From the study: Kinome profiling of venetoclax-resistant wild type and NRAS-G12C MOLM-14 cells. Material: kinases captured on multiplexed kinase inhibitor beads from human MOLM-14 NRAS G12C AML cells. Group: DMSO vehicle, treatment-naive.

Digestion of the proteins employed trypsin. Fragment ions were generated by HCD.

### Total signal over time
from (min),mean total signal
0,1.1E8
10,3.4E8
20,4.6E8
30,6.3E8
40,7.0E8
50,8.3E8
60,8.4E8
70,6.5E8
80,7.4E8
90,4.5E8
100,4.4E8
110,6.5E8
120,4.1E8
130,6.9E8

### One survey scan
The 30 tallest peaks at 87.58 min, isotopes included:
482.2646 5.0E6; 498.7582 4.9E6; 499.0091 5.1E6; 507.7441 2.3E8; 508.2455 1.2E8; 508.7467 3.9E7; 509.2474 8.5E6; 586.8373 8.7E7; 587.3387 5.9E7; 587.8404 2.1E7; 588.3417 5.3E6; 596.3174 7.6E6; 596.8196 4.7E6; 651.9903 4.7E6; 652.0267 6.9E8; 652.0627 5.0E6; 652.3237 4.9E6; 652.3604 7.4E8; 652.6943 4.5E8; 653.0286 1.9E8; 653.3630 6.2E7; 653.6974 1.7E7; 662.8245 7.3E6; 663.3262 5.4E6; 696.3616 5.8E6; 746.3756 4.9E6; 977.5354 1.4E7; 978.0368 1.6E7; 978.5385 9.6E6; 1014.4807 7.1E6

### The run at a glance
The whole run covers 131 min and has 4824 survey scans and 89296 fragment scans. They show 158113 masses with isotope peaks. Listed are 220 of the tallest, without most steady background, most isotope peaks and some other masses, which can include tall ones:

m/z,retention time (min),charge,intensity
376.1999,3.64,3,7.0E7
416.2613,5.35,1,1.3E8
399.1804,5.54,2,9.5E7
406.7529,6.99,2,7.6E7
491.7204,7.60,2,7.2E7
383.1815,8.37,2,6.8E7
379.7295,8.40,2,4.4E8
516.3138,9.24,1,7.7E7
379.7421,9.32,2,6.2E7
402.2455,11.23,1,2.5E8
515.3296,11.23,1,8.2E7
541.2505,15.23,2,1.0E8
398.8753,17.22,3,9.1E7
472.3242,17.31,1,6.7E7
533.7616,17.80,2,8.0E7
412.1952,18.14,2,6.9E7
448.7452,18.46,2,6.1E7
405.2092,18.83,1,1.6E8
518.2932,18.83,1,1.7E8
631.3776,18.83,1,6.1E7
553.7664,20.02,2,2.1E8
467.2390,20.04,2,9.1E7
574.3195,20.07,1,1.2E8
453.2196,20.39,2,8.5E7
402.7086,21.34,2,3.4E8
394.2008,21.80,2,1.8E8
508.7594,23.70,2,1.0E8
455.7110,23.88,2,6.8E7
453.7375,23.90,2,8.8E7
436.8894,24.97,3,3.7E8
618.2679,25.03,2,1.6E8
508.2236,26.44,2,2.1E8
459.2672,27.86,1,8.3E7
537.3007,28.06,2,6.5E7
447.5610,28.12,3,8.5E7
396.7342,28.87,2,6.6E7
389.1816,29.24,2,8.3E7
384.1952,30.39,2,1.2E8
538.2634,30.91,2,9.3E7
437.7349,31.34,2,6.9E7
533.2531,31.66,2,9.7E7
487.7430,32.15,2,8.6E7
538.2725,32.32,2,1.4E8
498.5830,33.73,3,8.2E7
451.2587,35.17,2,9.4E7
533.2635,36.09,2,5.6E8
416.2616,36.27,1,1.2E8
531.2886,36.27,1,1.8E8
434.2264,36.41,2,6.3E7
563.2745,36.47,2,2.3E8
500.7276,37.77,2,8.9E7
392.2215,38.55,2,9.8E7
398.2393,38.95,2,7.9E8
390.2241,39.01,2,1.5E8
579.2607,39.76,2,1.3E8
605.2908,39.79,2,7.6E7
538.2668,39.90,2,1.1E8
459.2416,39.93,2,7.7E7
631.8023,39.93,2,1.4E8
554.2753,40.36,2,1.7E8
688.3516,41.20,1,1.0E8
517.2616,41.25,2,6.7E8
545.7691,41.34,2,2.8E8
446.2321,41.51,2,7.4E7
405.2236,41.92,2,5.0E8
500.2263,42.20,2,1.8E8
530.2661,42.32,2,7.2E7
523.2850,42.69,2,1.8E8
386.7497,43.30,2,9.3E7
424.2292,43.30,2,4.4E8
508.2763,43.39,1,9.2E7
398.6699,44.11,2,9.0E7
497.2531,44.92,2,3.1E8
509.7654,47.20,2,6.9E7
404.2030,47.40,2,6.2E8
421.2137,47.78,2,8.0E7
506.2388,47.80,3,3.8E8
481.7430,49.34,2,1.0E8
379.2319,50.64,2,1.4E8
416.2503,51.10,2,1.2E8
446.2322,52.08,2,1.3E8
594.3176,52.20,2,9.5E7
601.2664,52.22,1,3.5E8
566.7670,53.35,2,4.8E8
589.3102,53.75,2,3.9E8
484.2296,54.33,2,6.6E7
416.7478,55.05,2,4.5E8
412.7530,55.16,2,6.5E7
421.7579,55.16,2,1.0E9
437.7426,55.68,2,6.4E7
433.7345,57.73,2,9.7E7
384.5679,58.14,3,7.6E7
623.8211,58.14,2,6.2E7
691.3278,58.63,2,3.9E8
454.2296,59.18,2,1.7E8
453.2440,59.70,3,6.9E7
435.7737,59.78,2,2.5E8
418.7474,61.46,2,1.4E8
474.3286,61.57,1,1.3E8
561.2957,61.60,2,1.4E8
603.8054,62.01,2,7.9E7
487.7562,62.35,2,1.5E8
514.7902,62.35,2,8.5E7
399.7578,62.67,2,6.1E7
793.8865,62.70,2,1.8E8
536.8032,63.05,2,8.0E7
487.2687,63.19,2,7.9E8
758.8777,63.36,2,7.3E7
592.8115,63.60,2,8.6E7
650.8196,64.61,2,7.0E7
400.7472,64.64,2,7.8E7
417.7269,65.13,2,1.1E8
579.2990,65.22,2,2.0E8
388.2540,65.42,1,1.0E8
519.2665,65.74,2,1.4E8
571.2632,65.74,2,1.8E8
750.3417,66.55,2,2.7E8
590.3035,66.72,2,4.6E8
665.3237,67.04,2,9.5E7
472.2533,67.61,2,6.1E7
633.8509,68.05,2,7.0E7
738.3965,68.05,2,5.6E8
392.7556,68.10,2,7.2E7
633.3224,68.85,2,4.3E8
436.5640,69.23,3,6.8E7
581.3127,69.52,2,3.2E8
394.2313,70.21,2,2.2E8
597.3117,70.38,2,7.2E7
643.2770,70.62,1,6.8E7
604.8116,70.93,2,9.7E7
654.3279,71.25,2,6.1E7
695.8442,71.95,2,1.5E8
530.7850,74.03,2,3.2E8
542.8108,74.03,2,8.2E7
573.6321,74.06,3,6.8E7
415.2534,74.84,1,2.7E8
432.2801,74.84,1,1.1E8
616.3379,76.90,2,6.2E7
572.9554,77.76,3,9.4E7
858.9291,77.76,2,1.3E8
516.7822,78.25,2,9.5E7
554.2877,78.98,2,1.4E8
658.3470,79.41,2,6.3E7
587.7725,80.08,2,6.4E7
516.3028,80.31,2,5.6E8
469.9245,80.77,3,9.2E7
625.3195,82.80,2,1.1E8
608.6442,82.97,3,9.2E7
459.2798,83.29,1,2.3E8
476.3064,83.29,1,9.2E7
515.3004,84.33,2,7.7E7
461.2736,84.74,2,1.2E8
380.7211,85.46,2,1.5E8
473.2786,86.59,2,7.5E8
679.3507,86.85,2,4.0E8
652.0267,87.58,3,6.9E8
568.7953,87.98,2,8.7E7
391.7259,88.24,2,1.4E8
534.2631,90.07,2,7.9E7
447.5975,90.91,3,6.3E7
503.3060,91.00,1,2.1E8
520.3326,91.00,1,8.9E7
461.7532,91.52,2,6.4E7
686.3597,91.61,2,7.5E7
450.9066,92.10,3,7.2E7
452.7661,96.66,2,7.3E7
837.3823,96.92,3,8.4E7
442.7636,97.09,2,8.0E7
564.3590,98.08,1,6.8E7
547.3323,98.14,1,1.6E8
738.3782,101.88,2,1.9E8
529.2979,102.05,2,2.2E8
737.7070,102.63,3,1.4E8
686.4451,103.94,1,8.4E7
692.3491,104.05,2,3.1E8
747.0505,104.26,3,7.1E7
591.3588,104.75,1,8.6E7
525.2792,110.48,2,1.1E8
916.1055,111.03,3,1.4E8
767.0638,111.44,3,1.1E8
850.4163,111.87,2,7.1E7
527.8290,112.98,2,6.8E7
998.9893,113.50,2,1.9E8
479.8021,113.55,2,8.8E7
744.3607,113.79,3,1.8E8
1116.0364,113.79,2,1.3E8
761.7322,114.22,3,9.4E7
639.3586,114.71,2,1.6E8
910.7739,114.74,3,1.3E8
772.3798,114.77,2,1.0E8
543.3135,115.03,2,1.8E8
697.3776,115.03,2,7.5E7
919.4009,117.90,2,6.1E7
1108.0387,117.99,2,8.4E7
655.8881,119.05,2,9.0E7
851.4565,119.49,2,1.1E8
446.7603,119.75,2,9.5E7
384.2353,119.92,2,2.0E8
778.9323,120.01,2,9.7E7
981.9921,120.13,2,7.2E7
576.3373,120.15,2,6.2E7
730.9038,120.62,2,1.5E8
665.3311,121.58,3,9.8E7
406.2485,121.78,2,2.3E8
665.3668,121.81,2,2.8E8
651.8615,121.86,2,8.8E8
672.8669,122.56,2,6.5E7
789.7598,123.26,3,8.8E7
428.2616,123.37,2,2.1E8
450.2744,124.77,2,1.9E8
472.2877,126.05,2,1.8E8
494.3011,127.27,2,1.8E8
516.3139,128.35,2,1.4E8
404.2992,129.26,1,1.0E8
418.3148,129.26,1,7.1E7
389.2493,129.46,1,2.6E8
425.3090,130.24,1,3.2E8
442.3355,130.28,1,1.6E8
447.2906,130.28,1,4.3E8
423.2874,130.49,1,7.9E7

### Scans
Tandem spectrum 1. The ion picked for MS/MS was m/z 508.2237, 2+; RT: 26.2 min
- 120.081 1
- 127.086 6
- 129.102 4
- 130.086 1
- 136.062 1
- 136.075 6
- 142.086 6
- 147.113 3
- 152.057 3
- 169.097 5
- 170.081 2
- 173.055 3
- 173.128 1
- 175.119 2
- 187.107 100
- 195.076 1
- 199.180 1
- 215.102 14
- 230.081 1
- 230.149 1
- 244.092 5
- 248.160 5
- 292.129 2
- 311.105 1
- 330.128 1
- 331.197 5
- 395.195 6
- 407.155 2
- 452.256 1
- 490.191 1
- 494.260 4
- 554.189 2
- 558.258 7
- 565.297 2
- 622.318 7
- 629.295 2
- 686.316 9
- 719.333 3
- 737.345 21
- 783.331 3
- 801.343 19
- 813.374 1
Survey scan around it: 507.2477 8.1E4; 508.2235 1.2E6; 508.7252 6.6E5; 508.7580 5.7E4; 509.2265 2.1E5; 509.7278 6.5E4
Assignments:
- 129.102: y1-H2O
- 130.086: y1-NH3
- 136.075: Imm-Y
- 147.113: y1
- 173.055: int. DG
- 187.107: a2
- 215.102: b2
- 230.149: y2-H2O
- 244.092: int. DGA
- 248.160: y2
- 292.129: int. GAY
- 311.105: int. YM[Oxidation]
- 330.128: b3
- 331.197: y3-CH4SO
- 395.195: y3
- 407.155: int. DGAY
- 494.260: y4-CH4SO
- 558.258: y4
- 565.297: y5-CH4SO
- 622.318: y6-CH4SO
- 629.295: y5
- 686.316: y6
- 737.345: y7-CH4SO
- 783.331: y7-H2O
- 801.343: y7
First choice: DVDGAYM[Oxidation]TK
Est. probability: 0.99
Protein: Keratin, type II cytoskeletal 1 (KRT1, P04264) (or a close relative), a common contaminant

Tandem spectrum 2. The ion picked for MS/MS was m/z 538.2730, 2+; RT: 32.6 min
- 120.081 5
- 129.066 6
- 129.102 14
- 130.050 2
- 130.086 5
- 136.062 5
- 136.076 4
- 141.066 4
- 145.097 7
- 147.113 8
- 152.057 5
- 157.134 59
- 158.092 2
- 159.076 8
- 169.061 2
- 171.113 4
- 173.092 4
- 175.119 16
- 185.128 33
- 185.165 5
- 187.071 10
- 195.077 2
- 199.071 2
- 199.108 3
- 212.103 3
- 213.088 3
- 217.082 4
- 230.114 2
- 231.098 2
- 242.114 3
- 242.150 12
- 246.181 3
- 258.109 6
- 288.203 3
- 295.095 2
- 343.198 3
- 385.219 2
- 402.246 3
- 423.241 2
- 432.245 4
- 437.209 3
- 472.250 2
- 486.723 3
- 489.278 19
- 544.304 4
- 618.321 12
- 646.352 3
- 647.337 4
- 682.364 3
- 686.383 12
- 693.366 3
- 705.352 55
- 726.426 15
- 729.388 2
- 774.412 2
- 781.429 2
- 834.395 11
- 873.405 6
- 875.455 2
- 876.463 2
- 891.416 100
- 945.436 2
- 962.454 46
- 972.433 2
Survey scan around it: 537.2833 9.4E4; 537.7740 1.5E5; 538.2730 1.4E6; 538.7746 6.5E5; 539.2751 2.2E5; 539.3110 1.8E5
Assignments:
- 129.066: int. AG
- 157.134: a2
- 158.092: y1-NH3
- 159.076: int. GE-CO
- 169.061: int. GE-H2O
- 175.119: y1
- 185.128: b2
- 187.071: int. GE
- 199.071: int. ES-H2O
- 217.082: int. ES
- 242.150: b3
- 258.109: int. AGE
- 288.203: y2
- 385.219: y3-NH3
- 402.246: y3
- 437.209: y8-H2O++
- 472.250: y4-NH3
- 489.278: y4
- 618.321: y5
- 705.352: y6
- 834.395: y7
- 873.405: y8-H2O
- 891.416: y8
- 945.436: y9-NH3
- 962.454: y9
First choice: LAGESESNLR
Est. probability: 0.99
Protein: Transitional endoplasmic reticulum ATPase (VCP, P55072)

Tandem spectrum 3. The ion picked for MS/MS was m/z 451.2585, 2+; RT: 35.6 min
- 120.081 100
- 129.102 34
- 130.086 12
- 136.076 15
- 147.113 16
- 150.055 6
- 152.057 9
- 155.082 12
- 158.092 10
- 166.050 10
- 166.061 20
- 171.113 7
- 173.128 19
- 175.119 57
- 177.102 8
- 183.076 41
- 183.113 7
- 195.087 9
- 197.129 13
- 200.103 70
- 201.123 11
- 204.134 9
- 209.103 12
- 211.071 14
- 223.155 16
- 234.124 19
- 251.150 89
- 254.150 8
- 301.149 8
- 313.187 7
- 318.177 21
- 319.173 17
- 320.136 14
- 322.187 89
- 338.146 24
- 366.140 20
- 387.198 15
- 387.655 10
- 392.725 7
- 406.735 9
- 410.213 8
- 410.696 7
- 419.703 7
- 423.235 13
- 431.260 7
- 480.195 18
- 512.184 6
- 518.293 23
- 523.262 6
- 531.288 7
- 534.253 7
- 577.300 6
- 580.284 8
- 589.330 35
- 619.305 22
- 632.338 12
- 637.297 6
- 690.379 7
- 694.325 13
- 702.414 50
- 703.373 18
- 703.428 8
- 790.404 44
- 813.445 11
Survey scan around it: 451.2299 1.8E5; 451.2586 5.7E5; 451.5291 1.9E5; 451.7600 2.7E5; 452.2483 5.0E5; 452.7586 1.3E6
Assignments:
- 129.102: y1-H2O
- 130.086: y1-NH3
- 147.113: y1
- 183.076: b2-NH3
- 200.103: b2
- 204.134: y2
- 301.149: y3-NH3
- 313.187: b3
- 318.177: y3
- 406.735: y8-H2O++
- 431.260: y4
- 518.293: y5
- 589.330: y6
- 702.414: y7
- 813.445: y8-NH3
First choice: AQLASLNGK
Est. probability: 0.99
Protein: Deoxycytidine kinase (DCK, P27707)

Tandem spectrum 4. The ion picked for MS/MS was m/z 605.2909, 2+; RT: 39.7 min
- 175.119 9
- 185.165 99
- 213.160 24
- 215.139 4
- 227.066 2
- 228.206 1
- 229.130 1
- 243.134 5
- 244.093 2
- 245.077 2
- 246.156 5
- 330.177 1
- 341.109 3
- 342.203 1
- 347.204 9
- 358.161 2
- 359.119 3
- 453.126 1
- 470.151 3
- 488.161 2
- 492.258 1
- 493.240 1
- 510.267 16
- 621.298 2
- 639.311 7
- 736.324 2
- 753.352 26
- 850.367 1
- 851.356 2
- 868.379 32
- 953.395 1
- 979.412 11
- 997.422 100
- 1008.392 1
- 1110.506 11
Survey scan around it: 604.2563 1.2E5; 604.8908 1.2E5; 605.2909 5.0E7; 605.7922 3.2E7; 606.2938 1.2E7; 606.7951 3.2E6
Assignments:
- 175.119: y1
- 185.165: a2
- 213.160: b2
- 215.139: int. IE-CO
- 227.066: int. ED-H2O
- 229.130: y2-NH3
- 243.134: int. IE
- 244.093: int. NE
- 245.077: int. ED
- 246.156: y2
- 330.177: y3-NH3
- 341.109: int. EDN-H2O
- 342.203: b3
- 347.204: y3
- 358.161: int. IED
- 359.119: int. EDN
- 488.161: int. EDNE
- 492.258: y4-H2O
- 493.240: y4-NH3
- 510.267: y4
- 621.298: y5-H2O
- 639.311: y5
- 736.324: y6-NH3
- 753.352: y6
- 850.367: y7-H2O
- 851.356: y7-NH3
- 868.379: y7
- 979.412: y8-H2O
- 997.422: y8
- 1110.506: y9
First choice: VIEDNEYTAR
Est. probability: 0.99
Protein: Tyrosine-protein kinase Lyn (LYN, P07948) (or a close relative)

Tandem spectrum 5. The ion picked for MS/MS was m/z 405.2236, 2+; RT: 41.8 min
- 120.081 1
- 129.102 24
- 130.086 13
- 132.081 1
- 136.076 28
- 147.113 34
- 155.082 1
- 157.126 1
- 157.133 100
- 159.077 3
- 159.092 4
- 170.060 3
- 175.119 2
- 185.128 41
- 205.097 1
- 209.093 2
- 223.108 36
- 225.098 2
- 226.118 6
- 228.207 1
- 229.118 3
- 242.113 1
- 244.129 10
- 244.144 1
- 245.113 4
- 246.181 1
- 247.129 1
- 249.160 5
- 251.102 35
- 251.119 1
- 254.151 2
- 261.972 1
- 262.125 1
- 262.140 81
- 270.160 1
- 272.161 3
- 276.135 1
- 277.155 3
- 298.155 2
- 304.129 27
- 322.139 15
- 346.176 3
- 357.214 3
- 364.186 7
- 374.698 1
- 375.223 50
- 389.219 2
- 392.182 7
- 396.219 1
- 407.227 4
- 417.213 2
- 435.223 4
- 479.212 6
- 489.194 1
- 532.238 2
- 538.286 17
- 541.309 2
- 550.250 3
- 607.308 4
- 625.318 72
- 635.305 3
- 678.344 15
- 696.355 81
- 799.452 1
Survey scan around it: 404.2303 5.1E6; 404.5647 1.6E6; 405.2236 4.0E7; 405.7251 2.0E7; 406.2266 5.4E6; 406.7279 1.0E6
Assignments:
- 129.102: y1-H2O
- 130.086: y1-NH3
- 136.076: Imm-Y
- 147.113: y1
- 157.133: a2
- 159.077: int. AS
- 185.128: b2
- 223.108: int. SY-CO
- 229.118: int. LD
- 244.129: y2-H2O
- 245.113: y2-NH3
- 249.160: int. YL-CO
- 251.102: int. SY
- 254.151: b3-H2O
- 262.140: y2
- 272.161: b3
- 277.155: int. YL
- 304.129: int. ASY-H2O
- 322.139: int. ASY
- 346.176: int. SYL-H2O
- 357.214: y3-H2O
- 364.186: int. SYL
- 375.223: y3
- 392.182: int. YLD
- 396.219: p-H2O++
- 407.227: a4
- 417.213: b4-H2O
- 435.223: b4
- 479.212: int. SYLD
- 538.286: y4
- 607.308: y5-H2O
- 625.318: y5
- 678.344: y6-H2O
- 696.355: y6
First choice: LASYLDK
Est. probability: 0.99
Protein: Keratin, type I cytoskeletal 9 (KRT9, P35527) (or a close relative), a common contaminant

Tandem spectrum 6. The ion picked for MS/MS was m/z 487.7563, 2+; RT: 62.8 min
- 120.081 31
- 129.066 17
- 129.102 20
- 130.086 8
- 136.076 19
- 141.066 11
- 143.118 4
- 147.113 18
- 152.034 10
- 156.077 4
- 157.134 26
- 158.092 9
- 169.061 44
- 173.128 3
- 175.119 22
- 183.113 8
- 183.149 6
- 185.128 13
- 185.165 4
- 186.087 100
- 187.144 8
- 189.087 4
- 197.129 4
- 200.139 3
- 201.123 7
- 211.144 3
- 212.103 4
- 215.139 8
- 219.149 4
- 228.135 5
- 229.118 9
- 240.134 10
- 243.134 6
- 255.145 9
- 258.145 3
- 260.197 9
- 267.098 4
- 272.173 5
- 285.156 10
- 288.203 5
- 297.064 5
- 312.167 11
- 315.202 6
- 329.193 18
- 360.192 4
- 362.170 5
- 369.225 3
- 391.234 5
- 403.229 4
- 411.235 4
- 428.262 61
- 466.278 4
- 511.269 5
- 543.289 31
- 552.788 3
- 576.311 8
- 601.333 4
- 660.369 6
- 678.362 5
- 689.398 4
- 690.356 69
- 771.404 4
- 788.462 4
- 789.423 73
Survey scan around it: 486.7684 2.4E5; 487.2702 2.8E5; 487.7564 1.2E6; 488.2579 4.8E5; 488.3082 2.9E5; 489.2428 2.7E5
Assignments:
- 120.081: Imm-F
- 158.092: a2
- 169.061: b2-NH3
- 175.119: y1
- 186.087: b2
- 200.139: int. QV-CO
- 228.135: int. QV
- 255.145: y2-NH3
- 272.173: y2
- 285.156: b3
- 312.167: y3-NH3
- 329.193: y3
- 362.170: int. VFD
- 411.235: y4-NH3
- 428.262: y4
- 543.289: y5
- 690.356: y6
- 789.423: y7
First choice: GQVFDVGPR
Est. probability: 0.99
Protein: Mitogen-activated protein kinase 1 (MAPK1, P28482)

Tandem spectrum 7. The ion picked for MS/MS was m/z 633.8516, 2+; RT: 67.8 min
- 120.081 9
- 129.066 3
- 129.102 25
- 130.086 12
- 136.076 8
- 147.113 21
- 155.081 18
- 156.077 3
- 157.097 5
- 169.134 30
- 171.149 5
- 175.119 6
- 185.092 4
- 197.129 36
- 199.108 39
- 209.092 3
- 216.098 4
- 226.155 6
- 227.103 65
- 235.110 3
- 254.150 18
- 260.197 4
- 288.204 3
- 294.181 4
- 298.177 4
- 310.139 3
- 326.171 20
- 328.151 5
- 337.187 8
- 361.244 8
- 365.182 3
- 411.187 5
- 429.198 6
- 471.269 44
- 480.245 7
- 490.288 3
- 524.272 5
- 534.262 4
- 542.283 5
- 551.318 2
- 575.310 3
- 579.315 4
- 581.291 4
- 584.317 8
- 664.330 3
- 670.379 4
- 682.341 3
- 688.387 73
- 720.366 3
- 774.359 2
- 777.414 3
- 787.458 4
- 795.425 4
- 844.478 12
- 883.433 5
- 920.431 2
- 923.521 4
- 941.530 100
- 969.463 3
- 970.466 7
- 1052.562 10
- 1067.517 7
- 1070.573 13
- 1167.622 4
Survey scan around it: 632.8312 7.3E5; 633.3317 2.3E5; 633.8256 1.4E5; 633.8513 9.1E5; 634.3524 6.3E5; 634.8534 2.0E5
Assignments:
- 129.102: y1-H2O
- 130.086: y1-NH3
- 147.113: y1
- 155.081: int. PG
- 157.097: int. GV
- 169.134: a2
- 197.129: b2
- 199.108: int. PT
- 209.092: int. PE-H2O
- 227.103: int. PE
- 254.150: int. PGV
- 260.197: y2
- 298.177: a3
- 310.139: int. PTE-H2O
- 326.171: b3
- 328.151: int. PTE
- 361.244: y3
- 429.198: int. PTET
- 471.269: y9++
- 480.245: b5
- 490.288: y4
- 542.283: int. PTETI
- 551.318: a6
- 575.310: y11-H2O++
- 579.315: b6
- 581.291: int. PGVPTE
- 584.317: y11++
- 670.379: y6-H2O
- 688.387: y6
- 777.414: b8
- 787.458: y7
- 844.478: y8
- 923.521: y9-H2O
- 941.530: y9
- 1052.562: y10-H2O
- 1070.573: y10
- 1167.622: y11
First choice: VPEPGVPTETIK
Est. probability: 0.99
Protein: Cyclin-dependent kinase 6 (CDK6, Q00534)

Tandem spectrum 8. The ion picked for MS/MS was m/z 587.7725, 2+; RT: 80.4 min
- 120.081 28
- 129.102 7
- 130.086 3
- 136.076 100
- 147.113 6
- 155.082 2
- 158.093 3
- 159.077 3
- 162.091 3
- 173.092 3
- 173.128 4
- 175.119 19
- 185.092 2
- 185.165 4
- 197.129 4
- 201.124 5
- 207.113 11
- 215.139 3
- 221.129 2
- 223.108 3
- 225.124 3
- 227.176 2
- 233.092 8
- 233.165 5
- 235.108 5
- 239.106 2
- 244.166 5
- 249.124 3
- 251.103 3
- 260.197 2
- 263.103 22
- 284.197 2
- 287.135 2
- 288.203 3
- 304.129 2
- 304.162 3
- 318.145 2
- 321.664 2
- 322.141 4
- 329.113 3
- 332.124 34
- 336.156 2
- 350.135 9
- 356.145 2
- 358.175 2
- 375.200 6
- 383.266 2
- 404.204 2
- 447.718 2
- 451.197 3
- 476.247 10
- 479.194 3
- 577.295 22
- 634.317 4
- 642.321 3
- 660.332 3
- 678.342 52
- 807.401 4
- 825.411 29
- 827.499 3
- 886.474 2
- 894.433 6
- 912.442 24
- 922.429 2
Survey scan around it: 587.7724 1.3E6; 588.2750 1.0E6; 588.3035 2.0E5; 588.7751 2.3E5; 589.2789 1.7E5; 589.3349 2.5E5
Assignments:
- 120.081: Imm-F
- 136.076: Imm-Y
- 155.082: int. TA-H2O
- 158.093: y1-NH3
- 173.092: int. TA
- 175.119: y1
- 221.129: int. FT-CO
- 223.108: int. YS-CO
- 233.092: int. YS-H2O
- 235.108: a2
- 249.124: int. FT
- 251.103: int. YS
- 263.103: b2
- 287.135: y2-NH3
- 304.162: y2
- 318.145: int. SFT-H2O
- 322.141: a3
- 332.124: b3-H2O
- 336.156: int. SFT
- 350.135: b3
- 358.175: y3-NH3
- 375.200: y3
- 404.204: y7-H2O++
- 447.718: y8-H2O++
- 476.247: y4
- 479.194: b4-H2O
- 577.295: y5
- 660.332: y6-H2O
- 678.342: y6
- 807.401: y7-H2O
- 825.411: y7
- 894.433: y8-H2O
- 912.442: y8
First choice: [Acetyl]-GYSFTTTAER
Est. probability: 0.80
Close rivals: something else, probability 0.20
Protein: Actin, cytoplasmic 1 (ACTB, P60709) (or a close relative), if the peptide is right

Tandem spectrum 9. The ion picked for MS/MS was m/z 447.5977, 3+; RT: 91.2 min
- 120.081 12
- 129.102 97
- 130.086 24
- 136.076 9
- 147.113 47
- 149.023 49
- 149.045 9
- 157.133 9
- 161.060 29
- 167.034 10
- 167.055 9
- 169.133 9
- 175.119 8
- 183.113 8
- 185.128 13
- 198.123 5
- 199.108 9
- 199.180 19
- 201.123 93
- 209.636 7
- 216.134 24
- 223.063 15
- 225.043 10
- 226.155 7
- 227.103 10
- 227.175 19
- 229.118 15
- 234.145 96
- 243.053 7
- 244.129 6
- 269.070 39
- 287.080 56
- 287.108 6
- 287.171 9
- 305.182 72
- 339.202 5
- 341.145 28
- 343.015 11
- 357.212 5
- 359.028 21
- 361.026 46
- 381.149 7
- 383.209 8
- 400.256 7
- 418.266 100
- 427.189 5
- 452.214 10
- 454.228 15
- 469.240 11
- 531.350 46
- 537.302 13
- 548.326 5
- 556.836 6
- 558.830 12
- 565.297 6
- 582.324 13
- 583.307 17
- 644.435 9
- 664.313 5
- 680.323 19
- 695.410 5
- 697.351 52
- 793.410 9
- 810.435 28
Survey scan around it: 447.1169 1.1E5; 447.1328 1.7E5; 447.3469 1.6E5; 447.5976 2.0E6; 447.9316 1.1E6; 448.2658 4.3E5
Assignments:
- 129.102: y1-H2O
- 130.086: y1-NH3
- 147.113: y1
- 157.133: int. LA-CO
- 185.128: int. LA
- 199.108: int. PE-CO
- 199.180: int. LL-CO
- 201.123: a2
- 209.636: y4++
- 216.134: y2-H2O
- 226.155: int. KP
- 227.103: int. PE
- 227.175: int. LL
- 229.118: b2
- 234.145: y2
- 287.171: y3-H2O
- 305.182: y3
- 339.202: b3-H2O
- 341.145: int. PEN
- 357.212: b3
- 400.256: y4-H2O
- 418.266: y4
- 454.228: int. PENL
- 469.240: int. KPEN
- 531.350: y5
- 548.326: y10-NH3++
- 556.836: y10++
- 565.297: b5-H2O
- 583.307: b5
- 644.435: y6
- 680.323: b6-NH3
- 697.351: b6
- 793.410: b7-NH3
- 810.435: b7
First choice: DLKPENLLLASK
Est. probability: 0.99
Protein: Calcium/calmodulin-dependent protein kinase type II subunit gamma (CAMK2G, Q13555) (or a close relative)

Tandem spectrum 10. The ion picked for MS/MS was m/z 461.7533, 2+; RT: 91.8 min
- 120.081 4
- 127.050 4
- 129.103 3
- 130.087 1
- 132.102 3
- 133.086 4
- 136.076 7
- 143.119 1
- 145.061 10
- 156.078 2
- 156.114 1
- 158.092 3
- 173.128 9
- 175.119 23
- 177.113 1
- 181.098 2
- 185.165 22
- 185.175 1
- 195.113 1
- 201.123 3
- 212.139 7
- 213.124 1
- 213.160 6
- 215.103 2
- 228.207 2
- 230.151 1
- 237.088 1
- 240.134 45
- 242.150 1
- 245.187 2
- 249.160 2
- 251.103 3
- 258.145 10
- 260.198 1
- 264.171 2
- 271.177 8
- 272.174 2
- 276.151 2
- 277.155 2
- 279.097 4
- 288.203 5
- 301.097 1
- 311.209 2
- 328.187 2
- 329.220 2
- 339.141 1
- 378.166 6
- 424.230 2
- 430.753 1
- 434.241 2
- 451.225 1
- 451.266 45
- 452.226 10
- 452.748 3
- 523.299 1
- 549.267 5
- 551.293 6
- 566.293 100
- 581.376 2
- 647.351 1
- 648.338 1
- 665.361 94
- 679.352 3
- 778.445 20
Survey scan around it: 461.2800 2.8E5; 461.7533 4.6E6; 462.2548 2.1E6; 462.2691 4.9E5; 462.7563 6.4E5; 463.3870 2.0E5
Assignments:
- 127.050: b2-H2O
- 136.076: Imm-Y
- 145.061: b2
- 158.092: y1-NH3
- 173.128: int. SL-CO
- 175.119: y1
- 185.165: int. LV-CO
- 201.123: int. SL
- 213.160: int. LV
- 215.103: int. VD
- 230.151: a3
- 240.134: b3-H2O
- 249.160: int. YL-CO
- 251.103: int. DY-CO
- 258.145: b3
- 271.177: y2-NH3
- 277.155: int. YL
- 279.097: int. DY
- 288.203: y2
- 328.187: int. LVD
- 378.166: int. VDY
- 434.241: y3-NH3
- 451.266: y3
- 452.748: p-H2O++
- 549.267: y4-NH3
- 566.293: y4
- 647.351: y5-H2O
- 648.338: y5-NH3
- 665.361: y5
- 778.445: y6
First choice: GSLVDYLR
Est. probability: 0.99
Protein: Tyrosine-protein kinase CSK (CSK, P41240)

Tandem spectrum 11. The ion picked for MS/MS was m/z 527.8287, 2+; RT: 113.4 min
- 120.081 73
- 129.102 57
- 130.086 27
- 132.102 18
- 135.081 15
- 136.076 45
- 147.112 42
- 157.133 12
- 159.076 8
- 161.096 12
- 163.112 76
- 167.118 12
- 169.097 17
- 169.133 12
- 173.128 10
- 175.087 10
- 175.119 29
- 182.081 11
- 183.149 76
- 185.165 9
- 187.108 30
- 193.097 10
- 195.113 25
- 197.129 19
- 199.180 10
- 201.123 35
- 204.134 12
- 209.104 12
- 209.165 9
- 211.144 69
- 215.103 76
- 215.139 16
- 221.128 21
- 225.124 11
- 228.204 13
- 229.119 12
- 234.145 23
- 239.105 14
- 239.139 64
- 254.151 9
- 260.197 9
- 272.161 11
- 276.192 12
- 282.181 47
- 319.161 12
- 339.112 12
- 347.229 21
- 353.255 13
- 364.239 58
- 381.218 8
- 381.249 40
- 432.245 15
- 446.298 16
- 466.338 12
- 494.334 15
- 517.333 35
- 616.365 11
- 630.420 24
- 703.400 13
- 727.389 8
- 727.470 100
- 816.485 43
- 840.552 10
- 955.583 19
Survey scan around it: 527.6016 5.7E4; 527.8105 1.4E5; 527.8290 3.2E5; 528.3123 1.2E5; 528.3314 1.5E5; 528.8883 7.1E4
Assignments:
- 129.102: y1-H2O
- 130.086: y1-NH3
- 147.112: y1
- 187.108: a2
- 215.103: b2
- 234.145: y2
- 282.181: int. PLA
- 347.229: y3
- 364.239: y7++
- 381.249: int. PLAV
- 446.298: y4
- 494.334: int. PLAVL
- 517.333: y5
- 630.420: y6
- 727.470: y7
- 840.552: y8
- 955.583: y9
First choice: VDLPLAVLSK
Est. probability: 0.99
Protein: dCTP pyrophosphatase 1 (DCTPP1, Q9H773)

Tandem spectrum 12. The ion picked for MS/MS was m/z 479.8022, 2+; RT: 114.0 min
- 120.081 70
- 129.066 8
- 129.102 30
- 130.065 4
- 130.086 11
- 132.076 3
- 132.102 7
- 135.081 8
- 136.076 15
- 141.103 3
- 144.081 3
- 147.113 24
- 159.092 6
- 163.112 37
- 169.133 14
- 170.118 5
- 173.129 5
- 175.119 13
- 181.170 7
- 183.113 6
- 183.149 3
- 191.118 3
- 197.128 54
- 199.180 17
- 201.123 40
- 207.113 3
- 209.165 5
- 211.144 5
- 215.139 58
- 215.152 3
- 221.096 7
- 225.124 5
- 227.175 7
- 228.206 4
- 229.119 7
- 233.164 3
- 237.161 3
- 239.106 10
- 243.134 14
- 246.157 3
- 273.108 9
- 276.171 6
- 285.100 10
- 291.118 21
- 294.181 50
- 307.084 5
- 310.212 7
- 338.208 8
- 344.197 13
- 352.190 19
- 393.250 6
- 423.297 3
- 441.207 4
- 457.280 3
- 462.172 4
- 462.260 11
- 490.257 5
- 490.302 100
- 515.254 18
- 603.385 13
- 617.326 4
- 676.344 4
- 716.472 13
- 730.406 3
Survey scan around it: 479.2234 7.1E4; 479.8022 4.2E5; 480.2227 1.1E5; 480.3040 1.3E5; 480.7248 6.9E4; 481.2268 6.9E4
Assignments:
- 120.081: Imm-F
- 129.102: y1-H2O
- 130.086: y1-NH3
- 147.113: y1
- 169.133: int. PV-CO
- 183.149: int. IP-CO
- 197.128: int. PV
- 199.180: int. IL-CO
- 211.144: int. IP
- 215.139: a2
- 225.124: b2-H2O
- 227.175: int. IL
- 243.134: b2
- 276.171: y2-H2O
- 294.181: y2
- 310.212: int. IPV
- 338.208: b3-H2O
- 344.197: int. PVF
- 393.250: y3
- 423.297: int. LIPV
- 457.280: int. IPVF
- 490.302: y4
- 603.385: y5
- 716.472: y6
First choice: EILIPVFK
Est. probability: 0.99
Protein: ATP-citrate synthase (ACLY, P53396)

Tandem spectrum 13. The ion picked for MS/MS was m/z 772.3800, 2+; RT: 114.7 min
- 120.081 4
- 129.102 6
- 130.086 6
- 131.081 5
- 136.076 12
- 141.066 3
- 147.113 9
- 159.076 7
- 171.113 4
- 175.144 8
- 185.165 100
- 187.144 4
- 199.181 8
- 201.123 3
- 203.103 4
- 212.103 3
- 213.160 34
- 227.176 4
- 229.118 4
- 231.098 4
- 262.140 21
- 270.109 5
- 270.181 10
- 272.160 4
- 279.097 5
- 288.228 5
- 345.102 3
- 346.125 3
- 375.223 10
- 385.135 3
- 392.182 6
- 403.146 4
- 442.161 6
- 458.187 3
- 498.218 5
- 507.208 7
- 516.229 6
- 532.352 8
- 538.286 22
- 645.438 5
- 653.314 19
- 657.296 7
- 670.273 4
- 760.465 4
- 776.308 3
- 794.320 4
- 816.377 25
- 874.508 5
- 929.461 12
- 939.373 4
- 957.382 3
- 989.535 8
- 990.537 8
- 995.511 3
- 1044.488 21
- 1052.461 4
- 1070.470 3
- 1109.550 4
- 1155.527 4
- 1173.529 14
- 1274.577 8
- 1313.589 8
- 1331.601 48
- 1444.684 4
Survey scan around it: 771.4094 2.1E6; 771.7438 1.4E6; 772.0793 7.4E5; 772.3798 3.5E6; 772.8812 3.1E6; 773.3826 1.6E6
Assignments:
- 129.102: y1-H2O
- 130.086: y1-NH3
- 131.081: int. GT-CO
- 136.076: Imm-Y
- 141.066: int. GT-H2O
- 147.113: y1
- 159.076: int. GT
- 171.113: int. LG
- 185.165: a2
- 201.123: int. DL-CO
- 203.103: int. TE-CO
- 213.160: b2
- 229.118: int. DL
- 231.098: int. TE
- 262.140: y2
- 270.181: b3
- 272.160: int. LGT
- 279.097: int. YD
- 346.125: int. TED
- 375.223: y3
- 392.182: int. DLY
- 403.146: int. GTED
- 442.161: int. YDY
- 507.208: int. DLYD
- 538.286: y4
- 653.314: y5
- 657.296: y11-H2O++
- 816.377: y6
- 929.461: y7
- 1044.488: y8
- 1155.527: y9-H2O
- 1173.529: y9
- 1274.577: y10
- 1313.589: y11-H2O
- 1331.601: y11
- 1444.684: y12
First choice: VLGTEDLYDYIDK
Est. probability: 0.99
Protein: Casein kinase II subunit alpha (CSNK2A1, P68400)

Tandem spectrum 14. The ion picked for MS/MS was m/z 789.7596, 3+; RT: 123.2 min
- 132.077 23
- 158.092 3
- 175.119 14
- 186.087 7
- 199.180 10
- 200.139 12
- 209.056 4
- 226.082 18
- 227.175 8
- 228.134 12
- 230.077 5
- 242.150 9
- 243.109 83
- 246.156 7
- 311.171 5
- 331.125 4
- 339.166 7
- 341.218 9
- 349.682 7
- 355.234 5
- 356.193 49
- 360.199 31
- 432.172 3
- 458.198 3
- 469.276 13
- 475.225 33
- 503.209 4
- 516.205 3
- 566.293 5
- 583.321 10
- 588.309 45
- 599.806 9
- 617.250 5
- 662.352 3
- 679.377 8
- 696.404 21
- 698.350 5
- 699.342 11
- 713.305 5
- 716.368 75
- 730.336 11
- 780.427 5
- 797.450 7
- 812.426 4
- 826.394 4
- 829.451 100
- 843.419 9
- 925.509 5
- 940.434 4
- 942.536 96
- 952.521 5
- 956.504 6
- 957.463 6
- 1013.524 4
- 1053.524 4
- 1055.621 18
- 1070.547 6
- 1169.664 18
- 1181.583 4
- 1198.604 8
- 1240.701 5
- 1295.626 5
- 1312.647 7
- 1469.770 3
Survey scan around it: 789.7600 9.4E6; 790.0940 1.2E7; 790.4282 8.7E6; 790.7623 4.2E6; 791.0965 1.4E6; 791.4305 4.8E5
Assignments:
- 158.092: y1-NH3
- 175.119: y1
- 186.087: int. NA
- 199.180: int. IL-CO
- 200.139: int. LN-CO
- 226.082: b2-NH3
- 227.175: int. IL
- 228.134: int. LN
- 230.077: int. DN
- 242.150: int. QI
- 243.109: b2
- 246.156: y2
- 331.125: int. TDN
- 339.166: b3-NH3
- 341.218: int. ILN
- 349.682: y6-H2O++
- 355.234: int. QIL
- 356.193: b3
- 360.199: y3
- 432.172: int. TTDN
- 458.198: y4-NH3
- 469.276: b4
- 475.225: y4
- 566.293: b5-NH3
- 583.321: b5
- 588.309: y5
- 679.377: b6-NH3
- 696.404: b6
- 698.350: y6-H2O
- 699.342: y6-NH3
- 716.368: y6
- 780.427: b7-NH3
- 797.450: b7
- 812.426: y7-NH3
- 829.451: y7
- 925.509: y8-NH3
- 942.536: y8
- 1013.524: b9
- 1055.621: y9
- 1169.664: y10
- 1181.583: b11-NH3
- 1198.604: b11
- 1240.701: y11
- 1295.626: b12-NH3
- 1312.647: b12
- 1469.770: y13
First choice: NQILNLTTDNANILLQIDNAR
Est. probability: 0.99
Protein: Keratin, type I cytoskeletal 10 (KRT10, P13645) (or a close relative), a common contaminant

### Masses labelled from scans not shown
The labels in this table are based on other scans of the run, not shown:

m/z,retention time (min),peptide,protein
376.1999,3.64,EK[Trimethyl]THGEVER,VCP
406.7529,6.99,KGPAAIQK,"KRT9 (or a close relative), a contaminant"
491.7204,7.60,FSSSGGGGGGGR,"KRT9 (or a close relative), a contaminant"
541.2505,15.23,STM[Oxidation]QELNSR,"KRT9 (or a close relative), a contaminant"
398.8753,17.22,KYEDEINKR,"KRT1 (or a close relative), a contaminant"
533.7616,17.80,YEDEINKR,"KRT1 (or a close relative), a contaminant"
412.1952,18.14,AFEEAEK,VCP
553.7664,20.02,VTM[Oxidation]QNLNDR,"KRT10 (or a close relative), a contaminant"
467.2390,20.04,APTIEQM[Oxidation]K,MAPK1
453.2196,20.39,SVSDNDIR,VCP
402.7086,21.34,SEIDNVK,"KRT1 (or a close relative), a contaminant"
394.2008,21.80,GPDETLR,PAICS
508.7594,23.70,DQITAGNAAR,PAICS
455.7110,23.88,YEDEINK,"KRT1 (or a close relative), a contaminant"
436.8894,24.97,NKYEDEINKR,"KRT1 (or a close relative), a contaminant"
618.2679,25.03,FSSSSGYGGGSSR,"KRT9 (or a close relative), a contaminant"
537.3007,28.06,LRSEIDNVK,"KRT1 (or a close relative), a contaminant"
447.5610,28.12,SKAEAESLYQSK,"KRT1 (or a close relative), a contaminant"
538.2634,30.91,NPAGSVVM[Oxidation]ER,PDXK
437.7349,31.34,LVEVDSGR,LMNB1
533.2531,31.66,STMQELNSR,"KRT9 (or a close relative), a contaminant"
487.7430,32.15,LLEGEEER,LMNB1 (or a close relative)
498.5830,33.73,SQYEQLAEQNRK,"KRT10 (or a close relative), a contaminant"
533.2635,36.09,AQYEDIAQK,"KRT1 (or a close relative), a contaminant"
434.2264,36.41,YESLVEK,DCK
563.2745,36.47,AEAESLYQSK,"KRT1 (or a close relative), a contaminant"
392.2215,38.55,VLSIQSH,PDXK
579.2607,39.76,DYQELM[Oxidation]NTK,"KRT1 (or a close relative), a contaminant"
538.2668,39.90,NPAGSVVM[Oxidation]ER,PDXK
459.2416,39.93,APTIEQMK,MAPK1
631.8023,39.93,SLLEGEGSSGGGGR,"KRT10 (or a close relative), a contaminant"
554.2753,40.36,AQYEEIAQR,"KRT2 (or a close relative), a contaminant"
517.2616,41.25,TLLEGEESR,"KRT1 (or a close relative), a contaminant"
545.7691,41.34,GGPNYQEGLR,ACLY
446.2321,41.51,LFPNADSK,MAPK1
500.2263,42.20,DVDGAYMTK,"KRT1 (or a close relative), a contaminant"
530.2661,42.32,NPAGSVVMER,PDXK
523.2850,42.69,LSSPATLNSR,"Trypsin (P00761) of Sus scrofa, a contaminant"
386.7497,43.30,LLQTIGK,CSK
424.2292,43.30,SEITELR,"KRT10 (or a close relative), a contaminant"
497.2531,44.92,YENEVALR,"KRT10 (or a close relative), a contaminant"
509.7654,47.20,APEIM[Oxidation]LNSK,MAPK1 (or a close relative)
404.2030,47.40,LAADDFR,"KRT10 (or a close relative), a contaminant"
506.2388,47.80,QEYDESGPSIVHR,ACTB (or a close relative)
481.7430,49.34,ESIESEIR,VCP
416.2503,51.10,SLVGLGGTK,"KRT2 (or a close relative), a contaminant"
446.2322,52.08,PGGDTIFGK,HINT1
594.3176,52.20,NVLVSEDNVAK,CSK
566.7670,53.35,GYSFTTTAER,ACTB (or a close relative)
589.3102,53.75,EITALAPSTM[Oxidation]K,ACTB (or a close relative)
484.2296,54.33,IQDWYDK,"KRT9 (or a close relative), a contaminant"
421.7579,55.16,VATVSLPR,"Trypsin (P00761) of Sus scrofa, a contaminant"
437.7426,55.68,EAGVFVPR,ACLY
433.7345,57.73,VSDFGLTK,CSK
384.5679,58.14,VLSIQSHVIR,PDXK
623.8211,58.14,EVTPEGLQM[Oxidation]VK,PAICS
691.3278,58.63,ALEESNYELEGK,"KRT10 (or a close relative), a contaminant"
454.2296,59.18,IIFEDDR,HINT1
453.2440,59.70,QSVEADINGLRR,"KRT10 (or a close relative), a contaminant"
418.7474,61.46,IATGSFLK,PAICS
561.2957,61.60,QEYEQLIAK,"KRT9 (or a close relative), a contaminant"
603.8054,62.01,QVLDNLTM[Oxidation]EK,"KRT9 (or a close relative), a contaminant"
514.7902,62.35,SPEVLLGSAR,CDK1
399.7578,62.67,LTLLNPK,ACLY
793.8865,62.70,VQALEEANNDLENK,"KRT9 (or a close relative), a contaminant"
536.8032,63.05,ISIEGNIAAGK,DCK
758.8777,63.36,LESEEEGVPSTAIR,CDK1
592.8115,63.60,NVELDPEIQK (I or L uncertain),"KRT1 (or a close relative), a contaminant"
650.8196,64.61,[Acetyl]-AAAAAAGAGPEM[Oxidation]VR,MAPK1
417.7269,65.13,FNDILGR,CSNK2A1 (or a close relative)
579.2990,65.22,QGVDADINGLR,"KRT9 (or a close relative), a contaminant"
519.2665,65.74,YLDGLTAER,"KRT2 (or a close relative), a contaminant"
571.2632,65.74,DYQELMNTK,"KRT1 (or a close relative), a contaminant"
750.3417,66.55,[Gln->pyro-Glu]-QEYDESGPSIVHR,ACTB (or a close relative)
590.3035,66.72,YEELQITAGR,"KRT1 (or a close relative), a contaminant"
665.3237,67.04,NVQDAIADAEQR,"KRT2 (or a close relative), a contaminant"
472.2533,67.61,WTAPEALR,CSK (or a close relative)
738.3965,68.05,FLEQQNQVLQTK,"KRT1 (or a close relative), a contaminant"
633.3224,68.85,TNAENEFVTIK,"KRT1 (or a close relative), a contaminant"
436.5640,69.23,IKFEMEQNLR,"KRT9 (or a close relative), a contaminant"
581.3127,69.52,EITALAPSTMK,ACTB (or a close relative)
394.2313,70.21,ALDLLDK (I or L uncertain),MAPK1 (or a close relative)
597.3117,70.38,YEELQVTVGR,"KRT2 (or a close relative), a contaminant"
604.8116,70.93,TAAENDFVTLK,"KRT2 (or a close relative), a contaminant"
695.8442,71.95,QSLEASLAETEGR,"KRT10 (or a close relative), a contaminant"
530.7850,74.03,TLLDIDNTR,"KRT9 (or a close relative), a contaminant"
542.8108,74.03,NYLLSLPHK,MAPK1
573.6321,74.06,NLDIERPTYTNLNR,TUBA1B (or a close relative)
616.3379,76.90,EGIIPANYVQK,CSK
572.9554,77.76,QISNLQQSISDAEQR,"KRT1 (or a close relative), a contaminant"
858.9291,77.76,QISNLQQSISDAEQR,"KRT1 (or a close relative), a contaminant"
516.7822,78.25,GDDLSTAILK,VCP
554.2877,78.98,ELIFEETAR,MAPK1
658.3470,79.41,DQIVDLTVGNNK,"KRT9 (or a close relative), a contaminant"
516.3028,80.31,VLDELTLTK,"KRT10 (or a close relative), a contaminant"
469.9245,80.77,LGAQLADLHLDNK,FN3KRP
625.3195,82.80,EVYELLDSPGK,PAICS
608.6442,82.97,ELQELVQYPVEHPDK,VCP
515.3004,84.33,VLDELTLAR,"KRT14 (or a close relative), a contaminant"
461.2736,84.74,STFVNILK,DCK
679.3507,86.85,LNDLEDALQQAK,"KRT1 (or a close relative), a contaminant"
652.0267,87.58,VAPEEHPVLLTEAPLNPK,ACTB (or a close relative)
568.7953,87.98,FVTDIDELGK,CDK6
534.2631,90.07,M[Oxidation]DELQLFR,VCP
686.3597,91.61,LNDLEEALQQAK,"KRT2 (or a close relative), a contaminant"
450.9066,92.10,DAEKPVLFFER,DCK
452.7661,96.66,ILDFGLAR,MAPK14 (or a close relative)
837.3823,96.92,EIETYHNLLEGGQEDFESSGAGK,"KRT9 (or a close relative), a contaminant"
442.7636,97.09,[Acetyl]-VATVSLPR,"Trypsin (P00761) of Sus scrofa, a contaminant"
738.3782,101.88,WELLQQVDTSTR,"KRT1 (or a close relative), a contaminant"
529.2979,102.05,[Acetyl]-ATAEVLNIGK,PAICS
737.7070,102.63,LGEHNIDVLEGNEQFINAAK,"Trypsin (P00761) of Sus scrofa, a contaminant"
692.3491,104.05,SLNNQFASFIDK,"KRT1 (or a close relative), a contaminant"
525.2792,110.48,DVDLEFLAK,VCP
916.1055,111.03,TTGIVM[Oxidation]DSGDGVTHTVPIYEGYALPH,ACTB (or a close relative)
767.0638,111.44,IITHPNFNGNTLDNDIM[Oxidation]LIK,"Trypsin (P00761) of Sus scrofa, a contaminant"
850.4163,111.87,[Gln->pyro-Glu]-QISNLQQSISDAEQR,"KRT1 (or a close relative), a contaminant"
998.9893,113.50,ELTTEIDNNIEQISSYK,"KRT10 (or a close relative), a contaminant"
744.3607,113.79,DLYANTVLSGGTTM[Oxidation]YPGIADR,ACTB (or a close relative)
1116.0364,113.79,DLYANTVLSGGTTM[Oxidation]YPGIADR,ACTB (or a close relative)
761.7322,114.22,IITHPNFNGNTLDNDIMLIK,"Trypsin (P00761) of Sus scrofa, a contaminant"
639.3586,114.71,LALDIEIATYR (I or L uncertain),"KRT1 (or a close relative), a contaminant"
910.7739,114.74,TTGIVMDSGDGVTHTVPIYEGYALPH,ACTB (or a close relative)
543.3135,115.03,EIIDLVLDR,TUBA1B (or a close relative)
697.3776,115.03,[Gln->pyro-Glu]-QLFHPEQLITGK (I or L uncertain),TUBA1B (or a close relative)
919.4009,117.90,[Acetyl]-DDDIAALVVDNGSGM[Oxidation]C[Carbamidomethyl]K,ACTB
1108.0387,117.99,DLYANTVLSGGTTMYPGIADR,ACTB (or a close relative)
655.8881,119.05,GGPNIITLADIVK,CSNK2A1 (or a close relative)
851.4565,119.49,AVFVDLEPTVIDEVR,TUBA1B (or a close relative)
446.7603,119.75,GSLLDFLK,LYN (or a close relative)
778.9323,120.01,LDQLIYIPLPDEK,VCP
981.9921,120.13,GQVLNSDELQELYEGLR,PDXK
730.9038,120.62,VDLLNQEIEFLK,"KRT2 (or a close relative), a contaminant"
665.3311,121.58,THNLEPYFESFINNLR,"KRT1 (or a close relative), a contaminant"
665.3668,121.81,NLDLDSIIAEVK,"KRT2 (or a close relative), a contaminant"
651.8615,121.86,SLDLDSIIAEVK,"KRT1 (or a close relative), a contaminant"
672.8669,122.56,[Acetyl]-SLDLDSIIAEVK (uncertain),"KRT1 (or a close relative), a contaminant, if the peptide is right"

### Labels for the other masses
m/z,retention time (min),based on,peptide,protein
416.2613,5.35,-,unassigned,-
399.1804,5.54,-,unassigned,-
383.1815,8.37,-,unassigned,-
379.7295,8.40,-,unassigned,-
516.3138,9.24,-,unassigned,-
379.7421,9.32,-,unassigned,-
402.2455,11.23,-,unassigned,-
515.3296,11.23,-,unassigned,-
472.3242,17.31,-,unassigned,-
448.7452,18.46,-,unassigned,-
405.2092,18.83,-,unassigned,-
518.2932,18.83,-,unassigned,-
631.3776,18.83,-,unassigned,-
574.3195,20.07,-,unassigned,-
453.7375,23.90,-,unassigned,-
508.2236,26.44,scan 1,DVDGAYM[Oxidation]TK,"KRT1 (or a close relative), a contaminant"
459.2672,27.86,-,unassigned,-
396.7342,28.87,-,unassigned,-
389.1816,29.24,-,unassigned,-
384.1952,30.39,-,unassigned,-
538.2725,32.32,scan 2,LAGESESNLR,VCP
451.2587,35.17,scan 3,AQLASLNGK,DCK
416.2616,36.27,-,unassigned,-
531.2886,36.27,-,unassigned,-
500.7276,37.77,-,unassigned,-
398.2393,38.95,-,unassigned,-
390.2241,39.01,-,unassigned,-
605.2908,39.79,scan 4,VIEDNEYTAR,LYN (or a close relative)
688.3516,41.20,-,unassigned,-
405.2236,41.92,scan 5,LASYLDK,"KRT9 (or a close relative), a contaminant"
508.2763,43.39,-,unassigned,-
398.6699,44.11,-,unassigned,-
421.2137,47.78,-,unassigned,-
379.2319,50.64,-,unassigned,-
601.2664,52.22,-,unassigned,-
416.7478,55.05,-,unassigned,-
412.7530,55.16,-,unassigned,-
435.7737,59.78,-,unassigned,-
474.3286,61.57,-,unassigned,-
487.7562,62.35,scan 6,GQVFDVGPR,MAPK1
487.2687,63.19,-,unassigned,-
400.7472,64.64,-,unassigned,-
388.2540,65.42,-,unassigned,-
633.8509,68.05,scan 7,VPEPGVPTETIK,CDK6
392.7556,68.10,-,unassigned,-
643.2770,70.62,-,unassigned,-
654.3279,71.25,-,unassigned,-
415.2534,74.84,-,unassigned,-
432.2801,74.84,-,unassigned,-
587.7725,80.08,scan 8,[Acetyl]-GYSFTTTAER (uncertain),"ACTB (or a close relative), if the peptide is right"
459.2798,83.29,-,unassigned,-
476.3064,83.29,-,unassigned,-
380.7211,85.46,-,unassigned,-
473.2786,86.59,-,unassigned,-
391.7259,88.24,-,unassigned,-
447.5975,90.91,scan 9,DLKPENLLLASK,CAMK2G (or a close relative)
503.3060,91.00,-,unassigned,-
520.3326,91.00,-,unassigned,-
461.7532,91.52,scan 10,GSLVDYLR,CSK
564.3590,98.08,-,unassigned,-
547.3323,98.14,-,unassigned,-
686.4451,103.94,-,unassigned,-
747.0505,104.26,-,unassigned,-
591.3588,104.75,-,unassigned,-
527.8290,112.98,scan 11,VDLPLAVLSK,DCTPP1
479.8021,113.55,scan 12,EILIPVFK,ACLY
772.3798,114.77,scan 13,VLGTEDLYDYIDK,CSNK2A1
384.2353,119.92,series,"likely a PEG-type polymer or detergent, in a series 44.026 Da apart in neutral mass",-
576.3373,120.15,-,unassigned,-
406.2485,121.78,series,"likely a PEG-type polymer or detergent, in a series 44.026 Da apart in neutral mass",-
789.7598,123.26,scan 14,NQILNLTTDNANILLQIDNAR,"KRT10 (or a close relative), a contaminant"
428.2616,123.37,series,"likely a PEG-type polymer or detergent, in a series 44.026 Da apart in neutral mass",-
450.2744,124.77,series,"likely a PEG-type polymer or detergent, in a series 44.026 Da apart in neutral mass",-
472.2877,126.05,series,"likely a PEG-type polymer or detergent, in a series 44.026 Da apart in neutral mass",-
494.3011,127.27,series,"likely a PEG-type polymer or detergent, in a series 44.026 Da apart in neutral mass",-
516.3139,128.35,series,"likely a PEG-type polymer or detergent, in a series 44.026 Da apart in neutral mass",-
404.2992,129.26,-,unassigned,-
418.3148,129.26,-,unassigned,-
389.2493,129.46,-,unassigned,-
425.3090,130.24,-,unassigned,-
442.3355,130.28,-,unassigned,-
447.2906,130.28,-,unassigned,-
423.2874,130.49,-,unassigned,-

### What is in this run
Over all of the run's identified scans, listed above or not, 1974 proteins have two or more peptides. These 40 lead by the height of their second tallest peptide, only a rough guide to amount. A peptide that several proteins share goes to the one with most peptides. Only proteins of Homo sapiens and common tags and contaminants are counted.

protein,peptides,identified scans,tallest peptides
"Actin, cytoplasmic 1 (ACTB, P60709)",125,581,8.7E8 6.9E8 6.1E8
"Keratin, type II cytoskeletal 1 (KRT1, P04264), a common contaminant",163,629,8.8E8 6.7E8 5.6E8
"Keratin, type I cytoskeletal 10 (KRT10, P13645), a common contaminant",116,433,6.2E8 5.6E8 4.4E8
"Keratin, type I cytoskeletal 9 (KRT9, P35527), a common contaminant",132,433,5.0E8 3.2E8 2.0E8
"Bifunctional phosphoribosylaminoimidazole carboxylase/phosphoribosylaminoimidazole succinocarboxamide synthetase (PAICS, P22234)",56,138,2.2E8 1.8E8 1.4E8
"Trypsin (P00761, Sus scrofa), a common contaminant",36,125,1.0E9 1.8E8 1.4E8
"Keratin, type II cytoskeletal 2 epidermal (KRT2, P35908), a common contaminant",91,268,2.8E8 1.7E8 1.5E8
"Mitogen-activated protein kinase 1 (MAPK1, P28482)",82,231,2.2E8 1.5E8 1.4E8
"Adenosine 5'-monophosphoramidase HINT1 (HINT1, P49773)",27,89,1.7E8 1.3E8 1.5E7
"Transitional endoplasmic reticulum ATPase (VCP, P55072)",131,396,1.4E8 1.1E8 1.1E8
"Tubulin alpha-1B chain (TUBA1B, P68363) (or a close relative)",61,133,1.8E8 1.1E8 8.1E7
"Casein kinase II subunit alpha (CSNK2A1, P68400)",56,145,1.1E8 1.0E8 9.0E7
"Pyridoxal kinase (PDXK, O00764)",76,207,1.1E8 9.8E7 7.6E7
"Tyrosine-protein kinase Lyn (LYN, P07948)",59,153,2.4E8 9.5E7 7.6E7
"Tyrosine-protein kinase CSK (CSK, P41240)",46,138,9.7E7 9.5E7 9.3E7
"Deoxycytidine kinase (DCK, P27707)",40,111,1.2E8 9.4E7 8.0E7
"ATP-citrate synthase (ACLY, P53396)",98,294,2.8E8 8.8E7 6.4E7
"Cyclin-dependent kinase 1 (CDK1, P06493)",31,103,8.5E7 7.3E7 6.2E7
"Cyclin-dependent kinase 6 (CDK6, Q00534)",38,122,8.7E7 7.0E7 4.6E7
"Lamin-B1 (LMNB1, P20700)",66,188,8.6E7 6.9E7 6.0E7
"Dual specificity mitogen-activated protein kinase kinase 1 (MAP2K1, Q02750)",51,110,6.1E7 5.9E7 5.0E7
"Keratin, type I cytoskeletal 14 (KRT14, P02533), a common contaminant",44,116,7.7E7 5.7E7 4.2E7
"cAMP-dependent protein kinase catalytic subunit alpha (PRKACA, P17612)",30,62,6.0E7 5.4E7 4.2E7
"Calcium/calmodulin-dependent protein kinase type II subunit gamma (CAMK2G, Q13555)",54,105,6.3E7 5.1E7 3.3E7
"Mitogen-activated protein kinase 14 (MAPK14, Q16539)",52,103,7.3E7 5.0E7 3.5E7
"Casein kinase II subunit beta (CSNK2B, P67870)",30,86,6.0E7 5.0E7 3.4E7
"Tyrosine-protein kinase BTK (BTK, Q06187)",63,137,5.0E7 4.7E7 3.8E7
"Keratin, type II cytoskeletal 5 (KRT5, P13647), a common contaminant",49,104,4.5E7 4.3E7 4.2E7
"Importin-5 (IPO5, O00410)",107,259,4.7E7 4.2E7 3.7E7
"Elongation factor 1-alpha 1 (EEF1A1, P68104) (or a close relative)",37,76,6.4E7 4.1E7 2.9E7
"Adenine phosphoribosyltransferase (APRT, P07741)",10,26,4.5E7 4.0E7 2.9E7
"Ribosomal protein S6 kinase alpha-1 (RPS6KA1, Q15418)",95,199,5.1E7 3.9E7 2.4E7
"ADP/ATP translocase 2 (SLC25A5, P05141)",24,58,4.0E7 3.8E7 2.7E7
"Cytochrome c oxidase subunit 2 (MT-CO2, P00403)",13,24,3.7E7 3.6E7 7.7E6
"Ketosamine-3-kinase (FN3KRP, Q9HA64)",27,93,9.2E7 3.5E7 3.3E7
"Nucleolysin TIAR (TIAL1, Q01085)",37,89,3.8E7 3.5E7 1.9E7
"Vimentin (VIM, P08670)",44,87,5.2E7 3.5E7 2.5E7
"Tubulin beta chain (TUBB, P07437)",64,180,3.7E7 3.4E7 3.2E7
"dCTP pyrophosphatase 1 (DCTPP1, Q9H773)",14,49,6.8E7 3.4E7 3.2E7
"MICOS complex subunit MIC60 (IMMT, Q16891)",70,155,3.6E7 3.3E7 2.8E7